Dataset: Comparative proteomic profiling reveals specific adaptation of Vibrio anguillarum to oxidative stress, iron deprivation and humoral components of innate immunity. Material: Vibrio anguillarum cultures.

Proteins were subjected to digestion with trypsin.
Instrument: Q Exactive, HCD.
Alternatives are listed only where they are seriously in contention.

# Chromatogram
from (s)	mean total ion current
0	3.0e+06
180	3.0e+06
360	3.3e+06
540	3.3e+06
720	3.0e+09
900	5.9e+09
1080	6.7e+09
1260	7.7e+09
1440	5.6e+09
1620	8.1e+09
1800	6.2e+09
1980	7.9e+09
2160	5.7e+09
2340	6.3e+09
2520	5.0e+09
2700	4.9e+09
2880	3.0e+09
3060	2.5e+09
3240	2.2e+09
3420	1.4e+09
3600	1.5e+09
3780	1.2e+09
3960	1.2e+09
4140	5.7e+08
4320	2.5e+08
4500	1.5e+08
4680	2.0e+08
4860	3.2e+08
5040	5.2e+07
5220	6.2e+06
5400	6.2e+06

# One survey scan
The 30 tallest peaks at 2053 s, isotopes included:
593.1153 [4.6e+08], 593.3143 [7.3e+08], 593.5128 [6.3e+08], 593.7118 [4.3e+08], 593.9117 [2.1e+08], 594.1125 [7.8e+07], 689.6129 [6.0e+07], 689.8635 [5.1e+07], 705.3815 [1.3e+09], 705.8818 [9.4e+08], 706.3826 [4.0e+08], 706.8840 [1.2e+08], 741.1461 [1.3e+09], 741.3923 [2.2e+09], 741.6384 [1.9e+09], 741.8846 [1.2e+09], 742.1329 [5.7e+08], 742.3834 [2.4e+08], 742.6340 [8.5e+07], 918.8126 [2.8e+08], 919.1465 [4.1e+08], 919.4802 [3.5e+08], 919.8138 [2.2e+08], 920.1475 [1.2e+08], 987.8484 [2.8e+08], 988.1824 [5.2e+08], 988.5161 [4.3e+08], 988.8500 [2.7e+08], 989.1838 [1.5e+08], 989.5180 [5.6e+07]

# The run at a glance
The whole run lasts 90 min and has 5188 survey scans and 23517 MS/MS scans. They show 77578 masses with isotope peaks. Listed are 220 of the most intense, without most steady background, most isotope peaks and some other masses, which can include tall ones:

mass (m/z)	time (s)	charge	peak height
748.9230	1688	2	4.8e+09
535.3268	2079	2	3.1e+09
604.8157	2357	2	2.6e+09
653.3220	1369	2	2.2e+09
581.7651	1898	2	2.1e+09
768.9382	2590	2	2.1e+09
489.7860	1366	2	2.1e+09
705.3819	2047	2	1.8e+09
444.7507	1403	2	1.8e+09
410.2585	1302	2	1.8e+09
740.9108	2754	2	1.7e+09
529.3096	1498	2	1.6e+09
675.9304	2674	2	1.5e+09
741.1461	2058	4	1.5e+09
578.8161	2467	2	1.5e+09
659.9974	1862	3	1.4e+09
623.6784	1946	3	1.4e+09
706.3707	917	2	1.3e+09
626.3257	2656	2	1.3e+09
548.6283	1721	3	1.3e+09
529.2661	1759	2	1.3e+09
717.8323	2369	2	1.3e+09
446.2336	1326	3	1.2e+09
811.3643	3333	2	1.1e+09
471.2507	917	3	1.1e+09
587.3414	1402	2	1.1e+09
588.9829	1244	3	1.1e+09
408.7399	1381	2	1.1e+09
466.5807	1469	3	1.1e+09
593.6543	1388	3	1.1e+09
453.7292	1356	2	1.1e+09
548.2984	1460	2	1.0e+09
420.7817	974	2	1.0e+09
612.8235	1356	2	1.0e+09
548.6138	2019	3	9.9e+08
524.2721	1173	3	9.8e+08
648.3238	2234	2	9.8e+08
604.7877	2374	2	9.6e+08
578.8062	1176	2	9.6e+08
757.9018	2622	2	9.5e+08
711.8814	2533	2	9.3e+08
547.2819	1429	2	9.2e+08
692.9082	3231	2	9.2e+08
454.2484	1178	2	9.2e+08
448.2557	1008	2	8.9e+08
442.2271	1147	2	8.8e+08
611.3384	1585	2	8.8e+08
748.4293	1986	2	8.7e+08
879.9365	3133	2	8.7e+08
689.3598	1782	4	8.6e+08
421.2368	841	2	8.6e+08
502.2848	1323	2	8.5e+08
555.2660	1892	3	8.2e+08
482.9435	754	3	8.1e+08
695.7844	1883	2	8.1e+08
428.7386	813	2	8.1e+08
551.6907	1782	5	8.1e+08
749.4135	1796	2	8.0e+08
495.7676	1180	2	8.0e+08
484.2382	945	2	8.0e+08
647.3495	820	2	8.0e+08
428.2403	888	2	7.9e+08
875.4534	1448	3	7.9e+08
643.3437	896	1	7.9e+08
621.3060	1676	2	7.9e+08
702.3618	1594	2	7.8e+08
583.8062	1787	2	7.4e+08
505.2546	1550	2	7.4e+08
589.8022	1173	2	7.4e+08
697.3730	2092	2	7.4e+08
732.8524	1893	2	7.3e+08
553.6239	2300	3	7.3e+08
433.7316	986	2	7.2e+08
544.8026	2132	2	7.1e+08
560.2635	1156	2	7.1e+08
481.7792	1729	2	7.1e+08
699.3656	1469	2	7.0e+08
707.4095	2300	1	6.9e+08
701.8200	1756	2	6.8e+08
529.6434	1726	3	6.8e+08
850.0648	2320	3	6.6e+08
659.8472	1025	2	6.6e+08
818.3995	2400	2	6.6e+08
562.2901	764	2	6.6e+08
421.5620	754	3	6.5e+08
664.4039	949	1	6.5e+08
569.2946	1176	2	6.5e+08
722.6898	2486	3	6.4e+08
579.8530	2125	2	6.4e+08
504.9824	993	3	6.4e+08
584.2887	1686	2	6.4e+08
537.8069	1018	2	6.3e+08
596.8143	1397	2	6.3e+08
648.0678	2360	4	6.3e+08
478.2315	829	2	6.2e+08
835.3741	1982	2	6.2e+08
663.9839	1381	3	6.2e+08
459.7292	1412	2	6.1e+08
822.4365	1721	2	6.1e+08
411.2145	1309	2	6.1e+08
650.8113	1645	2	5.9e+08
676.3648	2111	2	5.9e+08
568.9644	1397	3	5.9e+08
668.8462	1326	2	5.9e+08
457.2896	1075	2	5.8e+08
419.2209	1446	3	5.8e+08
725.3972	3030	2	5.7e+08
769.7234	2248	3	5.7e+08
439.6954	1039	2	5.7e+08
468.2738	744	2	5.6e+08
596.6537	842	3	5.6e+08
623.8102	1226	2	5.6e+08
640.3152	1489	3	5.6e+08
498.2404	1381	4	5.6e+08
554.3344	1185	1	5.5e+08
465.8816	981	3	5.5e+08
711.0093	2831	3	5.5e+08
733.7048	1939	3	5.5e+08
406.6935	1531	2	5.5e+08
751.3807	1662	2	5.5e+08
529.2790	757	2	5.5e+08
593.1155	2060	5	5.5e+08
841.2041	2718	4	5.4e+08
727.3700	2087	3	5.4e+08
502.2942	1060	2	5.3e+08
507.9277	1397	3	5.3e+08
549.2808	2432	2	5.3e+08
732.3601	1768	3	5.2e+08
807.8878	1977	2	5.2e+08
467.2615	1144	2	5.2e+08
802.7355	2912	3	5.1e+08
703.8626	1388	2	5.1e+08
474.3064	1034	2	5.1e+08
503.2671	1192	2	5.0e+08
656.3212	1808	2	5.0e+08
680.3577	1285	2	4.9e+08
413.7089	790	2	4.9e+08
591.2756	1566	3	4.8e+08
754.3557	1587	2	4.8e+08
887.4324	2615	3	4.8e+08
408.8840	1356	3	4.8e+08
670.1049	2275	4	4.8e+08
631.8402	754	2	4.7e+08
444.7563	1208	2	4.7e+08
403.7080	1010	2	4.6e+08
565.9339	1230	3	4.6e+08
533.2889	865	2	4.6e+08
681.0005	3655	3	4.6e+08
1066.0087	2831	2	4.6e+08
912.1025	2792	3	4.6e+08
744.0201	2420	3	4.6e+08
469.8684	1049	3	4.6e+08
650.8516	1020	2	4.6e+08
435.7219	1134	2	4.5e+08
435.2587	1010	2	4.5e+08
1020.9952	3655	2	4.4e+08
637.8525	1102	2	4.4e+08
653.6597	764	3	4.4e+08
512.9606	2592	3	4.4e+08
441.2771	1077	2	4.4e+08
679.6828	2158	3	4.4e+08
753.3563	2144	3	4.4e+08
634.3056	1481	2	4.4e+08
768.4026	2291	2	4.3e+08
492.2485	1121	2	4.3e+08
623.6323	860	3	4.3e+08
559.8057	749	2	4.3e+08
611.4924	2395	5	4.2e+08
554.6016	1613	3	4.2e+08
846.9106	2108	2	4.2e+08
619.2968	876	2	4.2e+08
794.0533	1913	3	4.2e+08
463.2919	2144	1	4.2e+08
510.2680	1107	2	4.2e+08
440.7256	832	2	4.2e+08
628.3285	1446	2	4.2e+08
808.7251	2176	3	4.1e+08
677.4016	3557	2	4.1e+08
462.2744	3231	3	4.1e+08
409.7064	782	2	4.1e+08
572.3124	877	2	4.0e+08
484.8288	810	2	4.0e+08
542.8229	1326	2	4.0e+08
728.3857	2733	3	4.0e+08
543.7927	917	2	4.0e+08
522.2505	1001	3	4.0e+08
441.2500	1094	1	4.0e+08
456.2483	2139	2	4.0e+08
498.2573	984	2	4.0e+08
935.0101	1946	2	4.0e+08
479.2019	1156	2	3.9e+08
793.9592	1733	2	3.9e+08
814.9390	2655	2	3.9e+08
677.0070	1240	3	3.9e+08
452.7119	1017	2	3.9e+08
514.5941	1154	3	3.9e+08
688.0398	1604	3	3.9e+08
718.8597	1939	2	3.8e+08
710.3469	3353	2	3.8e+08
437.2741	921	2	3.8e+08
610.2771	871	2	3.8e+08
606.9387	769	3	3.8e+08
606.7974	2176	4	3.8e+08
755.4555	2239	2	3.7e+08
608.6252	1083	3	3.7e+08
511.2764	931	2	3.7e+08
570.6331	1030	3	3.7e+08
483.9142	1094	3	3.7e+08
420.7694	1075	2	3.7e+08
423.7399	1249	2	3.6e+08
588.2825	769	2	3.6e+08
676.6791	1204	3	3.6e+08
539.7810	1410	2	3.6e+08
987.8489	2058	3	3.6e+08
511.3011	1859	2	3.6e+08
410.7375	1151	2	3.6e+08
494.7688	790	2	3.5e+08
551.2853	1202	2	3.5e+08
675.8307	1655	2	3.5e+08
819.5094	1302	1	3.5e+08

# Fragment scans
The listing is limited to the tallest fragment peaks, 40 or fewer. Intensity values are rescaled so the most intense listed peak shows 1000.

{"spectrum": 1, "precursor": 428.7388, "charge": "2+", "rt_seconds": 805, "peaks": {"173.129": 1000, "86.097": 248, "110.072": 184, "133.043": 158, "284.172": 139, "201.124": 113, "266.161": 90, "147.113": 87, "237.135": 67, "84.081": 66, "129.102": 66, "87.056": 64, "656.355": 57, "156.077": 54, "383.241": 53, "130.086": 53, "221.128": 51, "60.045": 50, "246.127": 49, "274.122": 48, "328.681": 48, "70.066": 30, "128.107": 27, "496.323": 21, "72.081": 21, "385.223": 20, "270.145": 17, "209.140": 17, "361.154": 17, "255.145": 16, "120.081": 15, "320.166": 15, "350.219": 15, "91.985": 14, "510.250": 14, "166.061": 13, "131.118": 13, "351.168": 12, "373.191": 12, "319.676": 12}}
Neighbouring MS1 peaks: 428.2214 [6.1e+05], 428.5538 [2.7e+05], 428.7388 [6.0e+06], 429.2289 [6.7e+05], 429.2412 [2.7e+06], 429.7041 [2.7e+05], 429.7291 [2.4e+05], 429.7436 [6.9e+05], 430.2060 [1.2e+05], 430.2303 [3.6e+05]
Best candidate: SLC(cam)IVHK (confidence 99%)
Assignments: 147.11 y1 | 284.17 y2 | 383.24 y3 | 496.32 y4 | 656.36 y5 | 328.68 y5++ | 385.22 y6++ | 201.12 b2 | 361.15 b3 | 129.10 y1-H2O | 130.09 y1-NH3 | 266.16 y2-H2O | 320.17 y5-NH3++ | 60.05 a1 | 173.13 a2 | 209.14 internal VH-CO | 237.14 internal VH | 246.13 internal LC(cam)-CO | 274.12 internal LC(cam) | 350.22 internal IVH | 373.19 internal C(cam)IV | 510.25 internal C(cam)IVH | 72.08 immonium V | 84.08 immonium K-NH3 | 86.10 immonium L/I | 110.07 immonium H | 133.04 immonium C(cam)

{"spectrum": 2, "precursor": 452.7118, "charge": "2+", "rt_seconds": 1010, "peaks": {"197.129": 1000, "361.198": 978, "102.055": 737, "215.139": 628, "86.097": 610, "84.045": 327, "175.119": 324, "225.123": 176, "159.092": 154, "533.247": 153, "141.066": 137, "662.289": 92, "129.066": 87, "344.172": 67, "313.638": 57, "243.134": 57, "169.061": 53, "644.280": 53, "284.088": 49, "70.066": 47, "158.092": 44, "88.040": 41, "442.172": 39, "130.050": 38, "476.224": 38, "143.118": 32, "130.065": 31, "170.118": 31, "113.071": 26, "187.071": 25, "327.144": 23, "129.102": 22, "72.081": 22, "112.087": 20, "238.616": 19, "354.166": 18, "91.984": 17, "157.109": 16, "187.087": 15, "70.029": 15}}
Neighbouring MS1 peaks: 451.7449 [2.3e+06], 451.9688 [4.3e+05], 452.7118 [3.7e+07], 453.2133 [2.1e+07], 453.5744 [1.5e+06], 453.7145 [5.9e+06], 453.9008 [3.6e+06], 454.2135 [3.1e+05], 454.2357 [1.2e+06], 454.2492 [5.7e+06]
Best candidate: ELEGDWR (confidence 99%)
Assignments: 175.12 y1 | 361.20 y2 | 476.22 y3 | 533.25 y4 | 662.29 y5 | 243.13 b2 | 157.11 y1-H2O | 158.09 y1-NH3 | 344.17 y2-NH3 | 644.28 y5-H2O | 225.12 b2-H2O | 354.17 b3-H2O | 102.06 a1 | 215.14 a2 | 169.06 internal EG-H2O | 187.07 internal EG | 84.05 immonium E-H2O | 86.10 immonium L/I | 88.04 immonium D | 112.09 immonium R-NH3 | 159.09 immonium W

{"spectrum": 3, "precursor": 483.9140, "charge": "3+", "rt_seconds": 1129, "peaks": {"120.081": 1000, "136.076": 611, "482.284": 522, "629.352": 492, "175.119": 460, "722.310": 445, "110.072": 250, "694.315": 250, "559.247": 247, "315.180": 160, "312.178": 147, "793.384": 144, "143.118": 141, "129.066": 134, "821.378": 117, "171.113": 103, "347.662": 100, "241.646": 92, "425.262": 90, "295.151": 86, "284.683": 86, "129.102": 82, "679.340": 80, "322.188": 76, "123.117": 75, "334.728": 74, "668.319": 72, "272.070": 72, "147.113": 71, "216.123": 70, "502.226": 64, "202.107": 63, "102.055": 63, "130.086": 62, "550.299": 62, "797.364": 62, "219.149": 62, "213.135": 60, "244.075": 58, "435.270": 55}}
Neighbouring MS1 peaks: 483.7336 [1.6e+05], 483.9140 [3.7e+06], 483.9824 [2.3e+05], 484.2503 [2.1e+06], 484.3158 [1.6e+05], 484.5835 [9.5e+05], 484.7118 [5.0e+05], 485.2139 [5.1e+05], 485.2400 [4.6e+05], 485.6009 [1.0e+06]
Best candidate: DRTEGYVFGLHR (confidence 99%)
Assignments: 175.12 y1 | 312.18 y2 | 425.26 y3 | 213.14 y3++ | 482.28 y4 | 241.65 y4++ | 629.35 y5 | 315.18 y5++ | 502.23 b4 | 559.25 b5 | 722.31 b6 | 821.38 b7 | 295.15 y2-NH3 | 694.32 a6 | 793.38 a7 | 143.12 internal GL-CO | 171.11 internal GL | 102.06 immonium E | 110.07 immonium H | 120.08 immonium F | 136.08 immonium Y

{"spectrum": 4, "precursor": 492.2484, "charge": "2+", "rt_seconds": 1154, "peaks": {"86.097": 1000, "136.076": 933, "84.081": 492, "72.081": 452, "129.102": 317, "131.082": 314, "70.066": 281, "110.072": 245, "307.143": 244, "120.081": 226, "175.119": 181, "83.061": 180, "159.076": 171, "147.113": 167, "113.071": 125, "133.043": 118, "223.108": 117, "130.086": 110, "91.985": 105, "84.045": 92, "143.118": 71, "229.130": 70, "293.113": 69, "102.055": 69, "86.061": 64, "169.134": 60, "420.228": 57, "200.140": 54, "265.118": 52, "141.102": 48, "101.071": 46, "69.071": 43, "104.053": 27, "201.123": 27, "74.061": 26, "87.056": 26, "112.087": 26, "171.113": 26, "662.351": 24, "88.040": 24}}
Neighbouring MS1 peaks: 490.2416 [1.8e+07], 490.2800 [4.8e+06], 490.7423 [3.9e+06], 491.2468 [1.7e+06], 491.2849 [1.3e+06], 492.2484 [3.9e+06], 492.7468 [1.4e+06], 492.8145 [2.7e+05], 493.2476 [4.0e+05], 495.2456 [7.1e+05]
Best candidate: ASYELLC(cam)K (confidence 98%)
Assignments: 147.11 y1 | 307.14 y2 | 420.23 y3 | 662.35 y5 | 159.08 b2 | 129.10 y1-H2O | 130.09 y1-NH3 | 131.08 a2 | 265.12 internal YE-CO | 293.11 internal YE | 84.05 immonium E-H2O | 84.08 immonium K-NH3 | 86.10 immonium L/I | 102.06 immonium E | 133.04 immonium C(cam) | 136.08 immonium Y

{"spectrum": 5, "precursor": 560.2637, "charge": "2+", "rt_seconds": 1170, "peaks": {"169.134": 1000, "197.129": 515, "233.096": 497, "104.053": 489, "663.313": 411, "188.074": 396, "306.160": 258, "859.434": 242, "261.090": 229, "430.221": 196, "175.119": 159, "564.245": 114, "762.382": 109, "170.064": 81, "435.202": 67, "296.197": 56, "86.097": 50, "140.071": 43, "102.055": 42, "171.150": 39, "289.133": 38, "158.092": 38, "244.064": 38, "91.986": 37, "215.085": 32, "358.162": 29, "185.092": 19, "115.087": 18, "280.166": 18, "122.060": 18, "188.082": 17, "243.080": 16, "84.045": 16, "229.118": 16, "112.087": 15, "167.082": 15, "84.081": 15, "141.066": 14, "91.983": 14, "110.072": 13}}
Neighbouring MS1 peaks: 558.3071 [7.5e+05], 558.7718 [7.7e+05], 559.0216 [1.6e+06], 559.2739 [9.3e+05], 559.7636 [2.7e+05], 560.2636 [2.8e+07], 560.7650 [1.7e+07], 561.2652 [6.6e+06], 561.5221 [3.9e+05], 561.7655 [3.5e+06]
Best candidate: MEPVVEEMR (confidence 99%)
Assignments: 175.12 y1 | 306.16 y2 | 435.20 y3 | 564.25 y4 | 663.31 y5 | 762.38 y6 | 859.43 y7 | 430.22 y7++ | 261.09 b2 | 158.09 y1-NH3 | 289.13 y2-NH3 | 243.08 b2-H2O | 233.10 a2 | 169.13 internal PV-CO | 197.13 internal PV | 229.12 internal VE | 296.20 internal PVV | 358.16 internal VEE | 84.05 immonium E-H2O | 102.06 immonium E | 104.05 immonium M | 112.09 immonium R-NH3

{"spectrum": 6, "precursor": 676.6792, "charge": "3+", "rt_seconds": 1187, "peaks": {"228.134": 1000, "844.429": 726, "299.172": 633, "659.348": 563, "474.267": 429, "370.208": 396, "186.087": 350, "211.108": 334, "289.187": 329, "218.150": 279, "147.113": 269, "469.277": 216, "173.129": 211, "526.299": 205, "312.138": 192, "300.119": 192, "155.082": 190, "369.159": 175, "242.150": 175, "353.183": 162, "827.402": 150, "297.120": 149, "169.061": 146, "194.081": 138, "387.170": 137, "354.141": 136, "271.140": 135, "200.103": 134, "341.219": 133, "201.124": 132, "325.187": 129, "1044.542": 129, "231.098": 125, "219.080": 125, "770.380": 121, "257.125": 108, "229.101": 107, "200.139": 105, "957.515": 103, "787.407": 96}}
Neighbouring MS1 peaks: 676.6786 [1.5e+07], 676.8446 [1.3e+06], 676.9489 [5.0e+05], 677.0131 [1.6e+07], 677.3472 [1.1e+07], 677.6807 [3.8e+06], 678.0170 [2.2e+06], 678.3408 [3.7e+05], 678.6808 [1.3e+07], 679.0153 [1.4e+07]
Best candidate: VQAAVGPMTESLGQGQGQAAK (confidence 99%)
Assignments: 147.11 y1 | 218.15 y2 | 289.19 y3 | 474.27 y5 | 659.35 y7 | 787.41 y8 | 844.43 y9 | 957.52 y10 | 1044.54 y11 | 228.13 b2 | 299.17 b3 | 370.21 b4 | 469.28 b5 | 526.30 b6 | 201.12 y2-NH3 | 770.38 y8-NH3 | 827.40 y9-NH3 | 211.11 b2-NH3 | 353.18 b4-NH3 | 200.14 a2 | 155.08 internal GP | 186.09 internal GQ | 200.10 internal QA | 229.10 internal PM | 231.10 internal TE | 242.15 internal AAV | 257.13 internal GQA | 271.14 internal QAA | 325.19 internal AVGP | 387.17 internal GPMT

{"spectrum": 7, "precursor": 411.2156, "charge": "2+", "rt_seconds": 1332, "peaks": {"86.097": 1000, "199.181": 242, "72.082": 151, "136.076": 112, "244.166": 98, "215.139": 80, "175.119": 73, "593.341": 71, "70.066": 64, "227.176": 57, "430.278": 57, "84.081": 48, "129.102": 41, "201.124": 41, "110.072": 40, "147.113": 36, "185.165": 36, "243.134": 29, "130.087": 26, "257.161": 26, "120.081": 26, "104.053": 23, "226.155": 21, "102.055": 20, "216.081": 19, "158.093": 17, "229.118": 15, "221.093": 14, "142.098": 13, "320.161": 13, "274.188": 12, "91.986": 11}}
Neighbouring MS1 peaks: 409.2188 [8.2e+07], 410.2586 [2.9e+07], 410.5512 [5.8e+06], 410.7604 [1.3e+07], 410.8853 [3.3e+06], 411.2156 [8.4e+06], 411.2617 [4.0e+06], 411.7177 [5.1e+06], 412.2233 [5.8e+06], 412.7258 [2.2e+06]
Best candidate: LEMGFPK (confidence 75%)
Assignments: 147.11 y1 | 244.17 y2 | 243.13 b2 | 129.10 y1-H2O | 130.09 y1-NH3 | 226.16 y2-H2O | 215.14 a2 | 70.07 immonium P | 84.08 immonium K-NH3 | 86.10 immonium L/I | 102.06 immonium E | 104.05 immonium M | 120.08 immonium F

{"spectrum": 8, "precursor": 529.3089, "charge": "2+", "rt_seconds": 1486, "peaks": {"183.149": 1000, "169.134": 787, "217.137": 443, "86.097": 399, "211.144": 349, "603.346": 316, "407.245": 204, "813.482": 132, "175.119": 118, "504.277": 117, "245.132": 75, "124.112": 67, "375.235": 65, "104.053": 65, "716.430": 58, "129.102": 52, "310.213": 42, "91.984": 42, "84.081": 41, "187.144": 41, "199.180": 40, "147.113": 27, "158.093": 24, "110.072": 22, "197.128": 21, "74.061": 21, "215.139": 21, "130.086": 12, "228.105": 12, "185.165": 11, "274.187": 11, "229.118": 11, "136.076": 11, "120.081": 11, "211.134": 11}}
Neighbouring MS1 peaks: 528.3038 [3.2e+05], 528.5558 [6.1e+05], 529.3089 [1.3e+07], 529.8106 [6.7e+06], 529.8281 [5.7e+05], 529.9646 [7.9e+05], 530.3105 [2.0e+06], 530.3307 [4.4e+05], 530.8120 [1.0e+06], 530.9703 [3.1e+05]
Best candidate: LMPIVETVR (confidence 99%)
Assignments: 175.12 y1 | 274.19 y2 | 375.24 y3 | 504.28 y4 | 603.35 y5 | 716.43 y6 | 813.48 y7 | 407.25 y7++ | 245.13 b2 | 158.09 y1-NH3 | 217.14 a2 | 183.15 internal PI-CO | 211.14 internal PI | 229.12 internal VE | 310.21 internal PIV | 74.06 immonium T | 86.10 immonium L/I | 104.05 immonium M

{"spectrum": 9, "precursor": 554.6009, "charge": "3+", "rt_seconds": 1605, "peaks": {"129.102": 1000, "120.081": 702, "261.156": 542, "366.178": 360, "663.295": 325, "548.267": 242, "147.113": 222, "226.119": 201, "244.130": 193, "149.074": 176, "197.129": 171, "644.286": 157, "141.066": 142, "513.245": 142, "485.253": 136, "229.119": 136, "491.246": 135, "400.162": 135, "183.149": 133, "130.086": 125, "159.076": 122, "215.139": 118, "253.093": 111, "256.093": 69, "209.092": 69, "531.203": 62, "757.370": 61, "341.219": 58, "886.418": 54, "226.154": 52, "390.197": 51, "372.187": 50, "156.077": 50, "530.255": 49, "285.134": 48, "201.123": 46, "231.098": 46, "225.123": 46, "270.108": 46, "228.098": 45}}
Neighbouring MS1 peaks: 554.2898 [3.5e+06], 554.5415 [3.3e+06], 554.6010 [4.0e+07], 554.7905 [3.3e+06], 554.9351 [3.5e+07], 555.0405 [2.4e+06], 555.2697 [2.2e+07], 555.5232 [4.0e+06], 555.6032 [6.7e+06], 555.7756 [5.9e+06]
Best candidate: IDHFMLELDGTENK (confidence 99%)
Assignments: 147.11 y1 | 261.16 y2 | 390.20 y3 | 491.25 y4 | 548.27 y5 | 663.30 y6 | 229.12 b2 | 366.18 b3 | 513.25 b4 | 644.29 b5 | 757.37 b6 | 886.42 b7 | 129.10 y1-H2O | 130.09 y1-NH3 | 244.13 y2-NH3 | 372.19 y3-H2O | 530.26 y5-H2O | 201.12 a2 | 485.25 a4 | 141.07 internal GT-H2O | 159.08 internal GT | 231.10 internal TE | 253.09 internal DH | 285.13 internal HF | 400.16 internal DHF | 531.20 internal DHFM | 120.08 immonium F

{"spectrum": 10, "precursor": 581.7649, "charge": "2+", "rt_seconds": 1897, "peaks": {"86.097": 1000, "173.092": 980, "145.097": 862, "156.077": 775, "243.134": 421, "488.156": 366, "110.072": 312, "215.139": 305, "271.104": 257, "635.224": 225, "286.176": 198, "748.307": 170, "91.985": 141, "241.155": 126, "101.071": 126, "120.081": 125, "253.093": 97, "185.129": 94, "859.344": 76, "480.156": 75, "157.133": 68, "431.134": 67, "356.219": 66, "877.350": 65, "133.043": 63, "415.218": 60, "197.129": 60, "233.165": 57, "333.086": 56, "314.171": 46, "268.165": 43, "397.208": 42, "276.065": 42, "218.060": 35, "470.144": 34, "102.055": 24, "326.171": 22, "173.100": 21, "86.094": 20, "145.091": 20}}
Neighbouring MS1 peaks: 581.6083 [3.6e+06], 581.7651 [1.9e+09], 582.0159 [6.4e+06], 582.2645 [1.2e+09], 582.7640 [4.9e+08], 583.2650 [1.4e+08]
Best candidate: TALELFGC(cam)DH (confidence 99%)
Assignments: 156.08 y1 | 271.10 y2 | 431.13 y3 | 488.16 y4 | 635.22 y5 | 748.31 y6 | 877.35 y7 | 173.09 b2 | 286.18 b3 | 415.22 b4 | 253.09 y2-H2O | 470.14 y4-H2O | 859.34 y7-H2O | 268.17 b3-H2O | 397.21 b4-H2O | 145.10 a2 | 157.13 internal AL-CO | 185.13 internal AL | 215.14 internal LE-CO | 218.06 internal GC(cam) | 243.13 internal LE | 276.07 internal C(cam)D | 314.17 internal ALE | 333.09 internal GC(cam)D | 356.22 internal LEL | 480.16 internal FGC(cam)D | 86.10 immonium L/I | 102.06 immonium E | 110.07 immonium H | 120.08 immonium F | 133.04 immonium C(cam)

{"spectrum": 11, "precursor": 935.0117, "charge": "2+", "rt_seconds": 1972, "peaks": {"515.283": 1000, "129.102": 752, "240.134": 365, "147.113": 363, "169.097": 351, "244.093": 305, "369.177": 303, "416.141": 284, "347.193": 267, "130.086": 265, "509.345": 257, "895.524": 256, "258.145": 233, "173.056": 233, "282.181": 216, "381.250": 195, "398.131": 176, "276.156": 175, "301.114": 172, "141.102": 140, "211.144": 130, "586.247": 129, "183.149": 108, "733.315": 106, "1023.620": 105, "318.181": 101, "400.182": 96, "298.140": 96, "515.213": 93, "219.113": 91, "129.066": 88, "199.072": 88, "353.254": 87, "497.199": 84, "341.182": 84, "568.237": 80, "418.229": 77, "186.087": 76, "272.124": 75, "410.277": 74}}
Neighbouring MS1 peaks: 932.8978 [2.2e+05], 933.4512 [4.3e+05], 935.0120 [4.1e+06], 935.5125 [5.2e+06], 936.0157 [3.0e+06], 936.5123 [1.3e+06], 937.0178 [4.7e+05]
Best candidate: DGAGDVAFIKPLAVPAAEK (confidence 99%)
Assignments: 147.11 y1 | 276.16 y2 | 347.19 y3 | 418.23 y4 | 515.28 y5 | 895.52 y9 | 1023.62 y10 | 173.06 b2 | 244.09 b3 | 301.11 b4 | 416.14 b5 | 515.21 b6 | 586.25 b7 | 733.32 b8 | 129.10 y1-H2O | 130.09 y1-NH3 | 258.15 y2-H2O | 398.13 b5-H2O | 497.20 b6-H2O | 568.24 b7-H2O | 129.07 internal GA | 141.10 internal PA-CO | 169.10 internal PA | 183.15 internal PL-CO | 186.09 internal GAG | 211.14 internal PL | 219.11 internal AF | 240.13 internal PAA | 272.12 internal GDV | 282.18 internal PLA | 318.18 internal VAF | 369.18 internal PAAE | 381.25 internal PLAV | 410.28 internal KPLA

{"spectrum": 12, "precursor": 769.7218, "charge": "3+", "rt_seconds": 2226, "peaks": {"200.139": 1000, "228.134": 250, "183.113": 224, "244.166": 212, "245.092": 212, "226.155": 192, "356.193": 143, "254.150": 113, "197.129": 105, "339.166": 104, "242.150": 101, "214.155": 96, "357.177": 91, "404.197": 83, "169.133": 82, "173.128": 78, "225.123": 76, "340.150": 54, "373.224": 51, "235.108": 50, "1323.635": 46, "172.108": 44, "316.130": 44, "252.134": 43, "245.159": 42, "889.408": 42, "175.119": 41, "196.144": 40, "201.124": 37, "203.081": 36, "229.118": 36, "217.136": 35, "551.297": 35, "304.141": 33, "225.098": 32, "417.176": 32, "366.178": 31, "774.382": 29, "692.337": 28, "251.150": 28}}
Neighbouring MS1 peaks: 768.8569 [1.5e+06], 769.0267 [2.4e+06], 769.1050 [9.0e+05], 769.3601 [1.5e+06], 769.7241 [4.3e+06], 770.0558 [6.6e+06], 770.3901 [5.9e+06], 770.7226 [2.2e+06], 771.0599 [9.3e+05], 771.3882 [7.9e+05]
Best candidate: NIQLDFPGVPSHLDAAVEC(cam)PK (confidence 90%)
Assignments: 244.17 y2 | 404.20 y3 | 774.38 y7 | 889.41 y8 | 1323.64 y12 | 228.13 b2 | 356.19 b3 | 226.16 y2-H2O | 339.17 b3-NH3 | 200.14 a2 | 169.13 internal VP-CO | 197.13 internal VP | 201.12 internal LD-CO | 214.16 internal IQ-CO | 225.10 internal SH | 229.12 internal LD | 242.15 internal IQ | 251.15 internal HL | 254.15 internal PGV | 357.18 internal QLD | 366.18 internal HLD | 417.18 internal DFPG

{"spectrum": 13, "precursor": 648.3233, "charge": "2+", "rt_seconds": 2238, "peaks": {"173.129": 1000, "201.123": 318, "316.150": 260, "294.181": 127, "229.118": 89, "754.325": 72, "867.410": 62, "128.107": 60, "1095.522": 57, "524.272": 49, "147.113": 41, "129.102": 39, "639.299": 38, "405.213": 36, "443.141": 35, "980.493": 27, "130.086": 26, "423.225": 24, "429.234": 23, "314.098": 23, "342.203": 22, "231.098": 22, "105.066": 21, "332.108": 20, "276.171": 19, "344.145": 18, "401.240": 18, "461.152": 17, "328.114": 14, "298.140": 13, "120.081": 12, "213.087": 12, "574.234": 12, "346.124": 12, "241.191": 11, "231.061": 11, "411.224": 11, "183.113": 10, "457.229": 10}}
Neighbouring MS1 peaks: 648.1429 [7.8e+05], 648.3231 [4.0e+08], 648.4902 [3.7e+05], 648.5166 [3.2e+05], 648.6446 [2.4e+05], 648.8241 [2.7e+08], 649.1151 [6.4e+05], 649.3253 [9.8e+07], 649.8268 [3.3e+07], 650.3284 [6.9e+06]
Best candidate: SIDLLDDTEFK (confidence 99%)
Assignments: 147.11 y1 | 294.18 y2 | 423.23 y3 | 524.27 y4 | 639.30 y5 | 754.33 y6 | 867.41 y7 | 980.49 y8 | 1095.52 y9 | 201.12 b2 | 316.15 b3 | 429.23 b4 | 129.10 y1-H2O | 130.09 y1-NH3 | 276.17 y2-H2O | 405.21 y3-H2O | 183.11 b2-H2O | 298.14 b3-H2O | 411.22 b4-H2O | 173.13 a2 | 401.24 a4 | 213.09 internal TE-H2O | 229.12 internal ID | 231.06 internal DD | 231.10 internal TE | 314.10 internal DDT-H2O | 328.11 internal DTE-H2O | 332.11 internal DDT | 342.20 internal IDL | 344.15 internal LDD | 346.12 internal DTE | 457.23 internal DLLD | 461.15 internal DDTE | 120.08 immonium F

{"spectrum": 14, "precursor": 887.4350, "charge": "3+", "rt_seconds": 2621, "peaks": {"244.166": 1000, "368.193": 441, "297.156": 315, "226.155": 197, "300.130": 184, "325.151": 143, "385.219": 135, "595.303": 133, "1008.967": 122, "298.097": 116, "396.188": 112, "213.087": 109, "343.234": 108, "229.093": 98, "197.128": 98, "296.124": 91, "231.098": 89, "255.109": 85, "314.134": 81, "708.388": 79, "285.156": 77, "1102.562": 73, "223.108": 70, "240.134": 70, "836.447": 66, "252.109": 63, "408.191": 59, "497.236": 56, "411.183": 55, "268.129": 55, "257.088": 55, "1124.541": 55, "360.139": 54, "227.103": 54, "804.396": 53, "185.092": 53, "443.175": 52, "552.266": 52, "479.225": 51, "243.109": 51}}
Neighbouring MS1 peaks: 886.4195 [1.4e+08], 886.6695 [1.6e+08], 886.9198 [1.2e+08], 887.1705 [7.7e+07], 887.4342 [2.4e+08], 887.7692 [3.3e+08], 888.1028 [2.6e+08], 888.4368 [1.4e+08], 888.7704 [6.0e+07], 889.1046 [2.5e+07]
Best candidate: AGNGLESYTMAVNHLADLTTEEVPK (confidence 90%)
Assignments: 244.17 y2 | 343.23 y3 | 1102.56 y10 | 1124.54 y20++ | 243.11 b3 | 300.13 b4 | 226.16 y2-H2O | 396.19 b5-NH3 | 229.09 internal GNG | 285.16 internal NGL | 360.14 internal TEE
Probable second peptide in the scan: HC(cam)ILAIQPDTEFTPPELDASSFHMGPELC(cam)TK, charge 4, m/z 886.17; its peaks: 298.10 b2 | 408.19 y3 | 411.18 b3 | 595.30 b5 | 708.39 b6 | 804.40 y7 | 836.45 b7

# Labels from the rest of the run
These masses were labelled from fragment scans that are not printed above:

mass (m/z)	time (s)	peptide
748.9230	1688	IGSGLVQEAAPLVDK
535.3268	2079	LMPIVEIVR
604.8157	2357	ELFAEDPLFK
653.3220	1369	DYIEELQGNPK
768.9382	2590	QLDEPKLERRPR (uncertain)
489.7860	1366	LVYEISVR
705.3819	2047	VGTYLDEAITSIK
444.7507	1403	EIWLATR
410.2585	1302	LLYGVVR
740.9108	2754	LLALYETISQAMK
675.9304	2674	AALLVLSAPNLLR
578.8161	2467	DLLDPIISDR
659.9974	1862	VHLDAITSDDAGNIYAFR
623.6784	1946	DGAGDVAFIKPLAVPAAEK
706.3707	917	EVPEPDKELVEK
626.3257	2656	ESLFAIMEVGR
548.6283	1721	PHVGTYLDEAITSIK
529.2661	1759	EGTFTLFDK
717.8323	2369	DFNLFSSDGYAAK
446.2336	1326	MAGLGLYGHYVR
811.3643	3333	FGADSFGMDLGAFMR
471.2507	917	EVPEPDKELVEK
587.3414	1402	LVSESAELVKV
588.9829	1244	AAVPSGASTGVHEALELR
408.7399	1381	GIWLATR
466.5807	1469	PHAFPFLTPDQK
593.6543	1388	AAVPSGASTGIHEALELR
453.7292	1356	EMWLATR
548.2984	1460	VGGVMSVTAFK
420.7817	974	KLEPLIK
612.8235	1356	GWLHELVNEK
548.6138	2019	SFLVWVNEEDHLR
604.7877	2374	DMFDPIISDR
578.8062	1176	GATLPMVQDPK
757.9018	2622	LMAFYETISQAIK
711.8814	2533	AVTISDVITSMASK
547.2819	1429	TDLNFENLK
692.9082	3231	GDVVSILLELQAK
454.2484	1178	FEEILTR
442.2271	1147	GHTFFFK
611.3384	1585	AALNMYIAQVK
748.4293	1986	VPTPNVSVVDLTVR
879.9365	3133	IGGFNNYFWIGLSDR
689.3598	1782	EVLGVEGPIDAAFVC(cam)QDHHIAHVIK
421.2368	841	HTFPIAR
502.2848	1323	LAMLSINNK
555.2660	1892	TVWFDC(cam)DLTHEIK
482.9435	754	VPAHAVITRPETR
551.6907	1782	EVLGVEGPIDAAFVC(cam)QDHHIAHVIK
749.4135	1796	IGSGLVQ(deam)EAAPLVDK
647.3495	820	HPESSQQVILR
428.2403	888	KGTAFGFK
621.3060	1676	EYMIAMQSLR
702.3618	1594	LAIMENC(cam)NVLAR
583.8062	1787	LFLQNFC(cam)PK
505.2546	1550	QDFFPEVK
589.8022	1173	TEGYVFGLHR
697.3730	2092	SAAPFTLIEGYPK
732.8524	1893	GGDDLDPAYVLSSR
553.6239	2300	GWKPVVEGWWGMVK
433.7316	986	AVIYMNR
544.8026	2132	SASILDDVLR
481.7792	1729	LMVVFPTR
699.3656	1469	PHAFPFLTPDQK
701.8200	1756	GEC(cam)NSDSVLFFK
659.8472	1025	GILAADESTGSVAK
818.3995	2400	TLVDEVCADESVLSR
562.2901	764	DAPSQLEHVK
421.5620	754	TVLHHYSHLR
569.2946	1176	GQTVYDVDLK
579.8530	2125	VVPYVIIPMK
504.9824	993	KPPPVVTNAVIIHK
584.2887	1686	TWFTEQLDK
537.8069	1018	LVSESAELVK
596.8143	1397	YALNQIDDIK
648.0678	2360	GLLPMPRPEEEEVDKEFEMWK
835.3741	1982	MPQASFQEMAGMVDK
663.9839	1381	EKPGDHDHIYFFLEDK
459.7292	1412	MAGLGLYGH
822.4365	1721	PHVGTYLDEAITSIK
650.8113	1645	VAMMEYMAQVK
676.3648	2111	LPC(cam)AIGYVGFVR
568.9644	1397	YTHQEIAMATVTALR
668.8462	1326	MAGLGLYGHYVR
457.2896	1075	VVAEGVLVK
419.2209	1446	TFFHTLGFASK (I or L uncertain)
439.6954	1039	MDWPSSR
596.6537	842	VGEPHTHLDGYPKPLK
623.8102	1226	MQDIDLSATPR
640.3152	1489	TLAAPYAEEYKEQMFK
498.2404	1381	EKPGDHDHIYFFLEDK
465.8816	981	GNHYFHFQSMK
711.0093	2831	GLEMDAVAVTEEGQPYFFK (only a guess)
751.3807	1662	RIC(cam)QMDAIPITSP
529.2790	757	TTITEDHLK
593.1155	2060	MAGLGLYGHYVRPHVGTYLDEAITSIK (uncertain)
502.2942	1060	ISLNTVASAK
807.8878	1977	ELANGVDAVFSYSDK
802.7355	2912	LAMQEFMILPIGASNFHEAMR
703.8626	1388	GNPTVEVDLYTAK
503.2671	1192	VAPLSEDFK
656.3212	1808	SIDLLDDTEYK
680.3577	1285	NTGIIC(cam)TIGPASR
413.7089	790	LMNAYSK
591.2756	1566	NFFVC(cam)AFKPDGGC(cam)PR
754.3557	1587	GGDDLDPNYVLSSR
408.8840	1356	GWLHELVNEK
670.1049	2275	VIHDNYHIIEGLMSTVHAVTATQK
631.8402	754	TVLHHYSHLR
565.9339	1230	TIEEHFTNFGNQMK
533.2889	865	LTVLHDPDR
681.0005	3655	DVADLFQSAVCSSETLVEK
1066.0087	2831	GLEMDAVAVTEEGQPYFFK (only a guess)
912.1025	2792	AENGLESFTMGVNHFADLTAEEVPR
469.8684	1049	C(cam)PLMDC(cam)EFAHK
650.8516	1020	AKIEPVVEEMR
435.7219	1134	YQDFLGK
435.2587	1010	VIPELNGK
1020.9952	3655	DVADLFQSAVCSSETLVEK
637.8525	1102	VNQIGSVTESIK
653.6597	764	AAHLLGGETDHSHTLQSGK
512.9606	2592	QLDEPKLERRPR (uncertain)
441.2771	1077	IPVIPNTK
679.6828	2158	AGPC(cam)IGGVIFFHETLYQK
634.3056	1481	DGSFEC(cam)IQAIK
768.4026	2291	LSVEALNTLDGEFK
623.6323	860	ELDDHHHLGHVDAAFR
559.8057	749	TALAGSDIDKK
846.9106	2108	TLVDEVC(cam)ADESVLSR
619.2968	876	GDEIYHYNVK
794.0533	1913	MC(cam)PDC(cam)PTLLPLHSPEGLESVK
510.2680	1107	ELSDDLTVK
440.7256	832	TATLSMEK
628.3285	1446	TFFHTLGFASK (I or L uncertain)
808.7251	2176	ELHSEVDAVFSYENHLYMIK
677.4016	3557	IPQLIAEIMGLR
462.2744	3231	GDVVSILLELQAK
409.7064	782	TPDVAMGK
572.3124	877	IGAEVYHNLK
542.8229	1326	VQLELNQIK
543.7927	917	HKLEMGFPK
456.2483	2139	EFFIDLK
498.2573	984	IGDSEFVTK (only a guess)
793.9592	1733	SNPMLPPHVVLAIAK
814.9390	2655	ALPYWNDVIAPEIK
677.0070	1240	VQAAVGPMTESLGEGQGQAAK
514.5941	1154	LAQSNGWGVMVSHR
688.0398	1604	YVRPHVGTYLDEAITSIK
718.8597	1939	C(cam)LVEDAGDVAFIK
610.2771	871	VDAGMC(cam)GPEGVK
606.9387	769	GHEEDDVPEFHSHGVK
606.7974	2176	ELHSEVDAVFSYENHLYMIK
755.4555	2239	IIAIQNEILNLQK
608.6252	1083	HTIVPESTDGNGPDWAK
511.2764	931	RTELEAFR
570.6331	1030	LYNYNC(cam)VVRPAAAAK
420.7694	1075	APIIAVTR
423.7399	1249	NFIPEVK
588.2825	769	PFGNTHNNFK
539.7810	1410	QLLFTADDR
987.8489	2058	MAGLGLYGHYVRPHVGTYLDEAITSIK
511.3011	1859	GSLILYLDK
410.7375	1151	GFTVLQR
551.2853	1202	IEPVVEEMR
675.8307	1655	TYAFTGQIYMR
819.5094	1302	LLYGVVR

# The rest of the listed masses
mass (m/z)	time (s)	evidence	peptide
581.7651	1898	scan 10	TALELFGC(cam)DH
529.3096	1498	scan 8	LMPIVETVR
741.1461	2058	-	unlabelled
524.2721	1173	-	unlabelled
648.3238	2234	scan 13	SIDLLDDTEFK
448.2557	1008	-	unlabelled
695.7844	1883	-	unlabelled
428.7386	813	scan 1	SLC(cam)IVHK
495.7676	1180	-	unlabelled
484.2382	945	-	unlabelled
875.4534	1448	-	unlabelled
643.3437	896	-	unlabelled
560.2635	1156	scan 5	MEPVVEEMR
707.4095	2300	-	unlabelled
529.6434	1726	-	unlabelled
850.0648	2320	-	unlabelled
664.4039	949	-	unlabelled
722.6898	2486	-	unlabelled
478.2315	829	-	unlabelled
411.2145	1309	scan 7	LEMGFPK (uncertain)
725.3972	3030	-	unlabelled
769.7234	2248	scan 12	NIQLDFPGVPSHLDAAVEC(cam)PK
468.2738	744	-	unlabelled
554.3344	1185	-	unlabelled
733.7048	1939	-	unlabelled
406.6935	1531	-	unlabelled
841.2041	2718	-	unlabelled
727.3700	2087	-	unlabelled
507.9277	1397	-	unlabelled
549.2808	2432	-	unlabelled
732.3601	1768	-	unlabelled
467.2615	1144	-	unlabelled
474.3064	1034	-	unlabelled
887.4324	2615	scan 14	AGNGLESYTMAVNHLADLTTEEVPK
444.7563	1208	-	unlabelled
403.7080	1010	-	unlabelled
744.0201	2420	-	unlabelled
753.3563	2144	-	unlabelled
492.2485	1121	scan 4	ASYELLC(cam)K
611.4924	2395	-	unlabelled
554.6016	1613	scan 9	IDHFMLELDGTENK
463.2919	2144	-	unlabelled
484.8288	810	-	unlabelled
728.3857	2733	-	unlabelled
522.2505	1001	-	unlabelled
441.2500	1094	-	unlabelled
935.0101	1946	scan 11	DGAGDVAFIKPLAVPAAEK
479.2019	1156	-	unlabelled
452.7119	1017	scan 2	ELEGDWR
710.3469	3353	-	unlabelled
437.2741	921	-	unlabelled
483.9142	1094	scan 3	DRTEGYVFGLHR
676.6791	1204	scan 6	VQAAVGPMTESLGQGQGQAAK
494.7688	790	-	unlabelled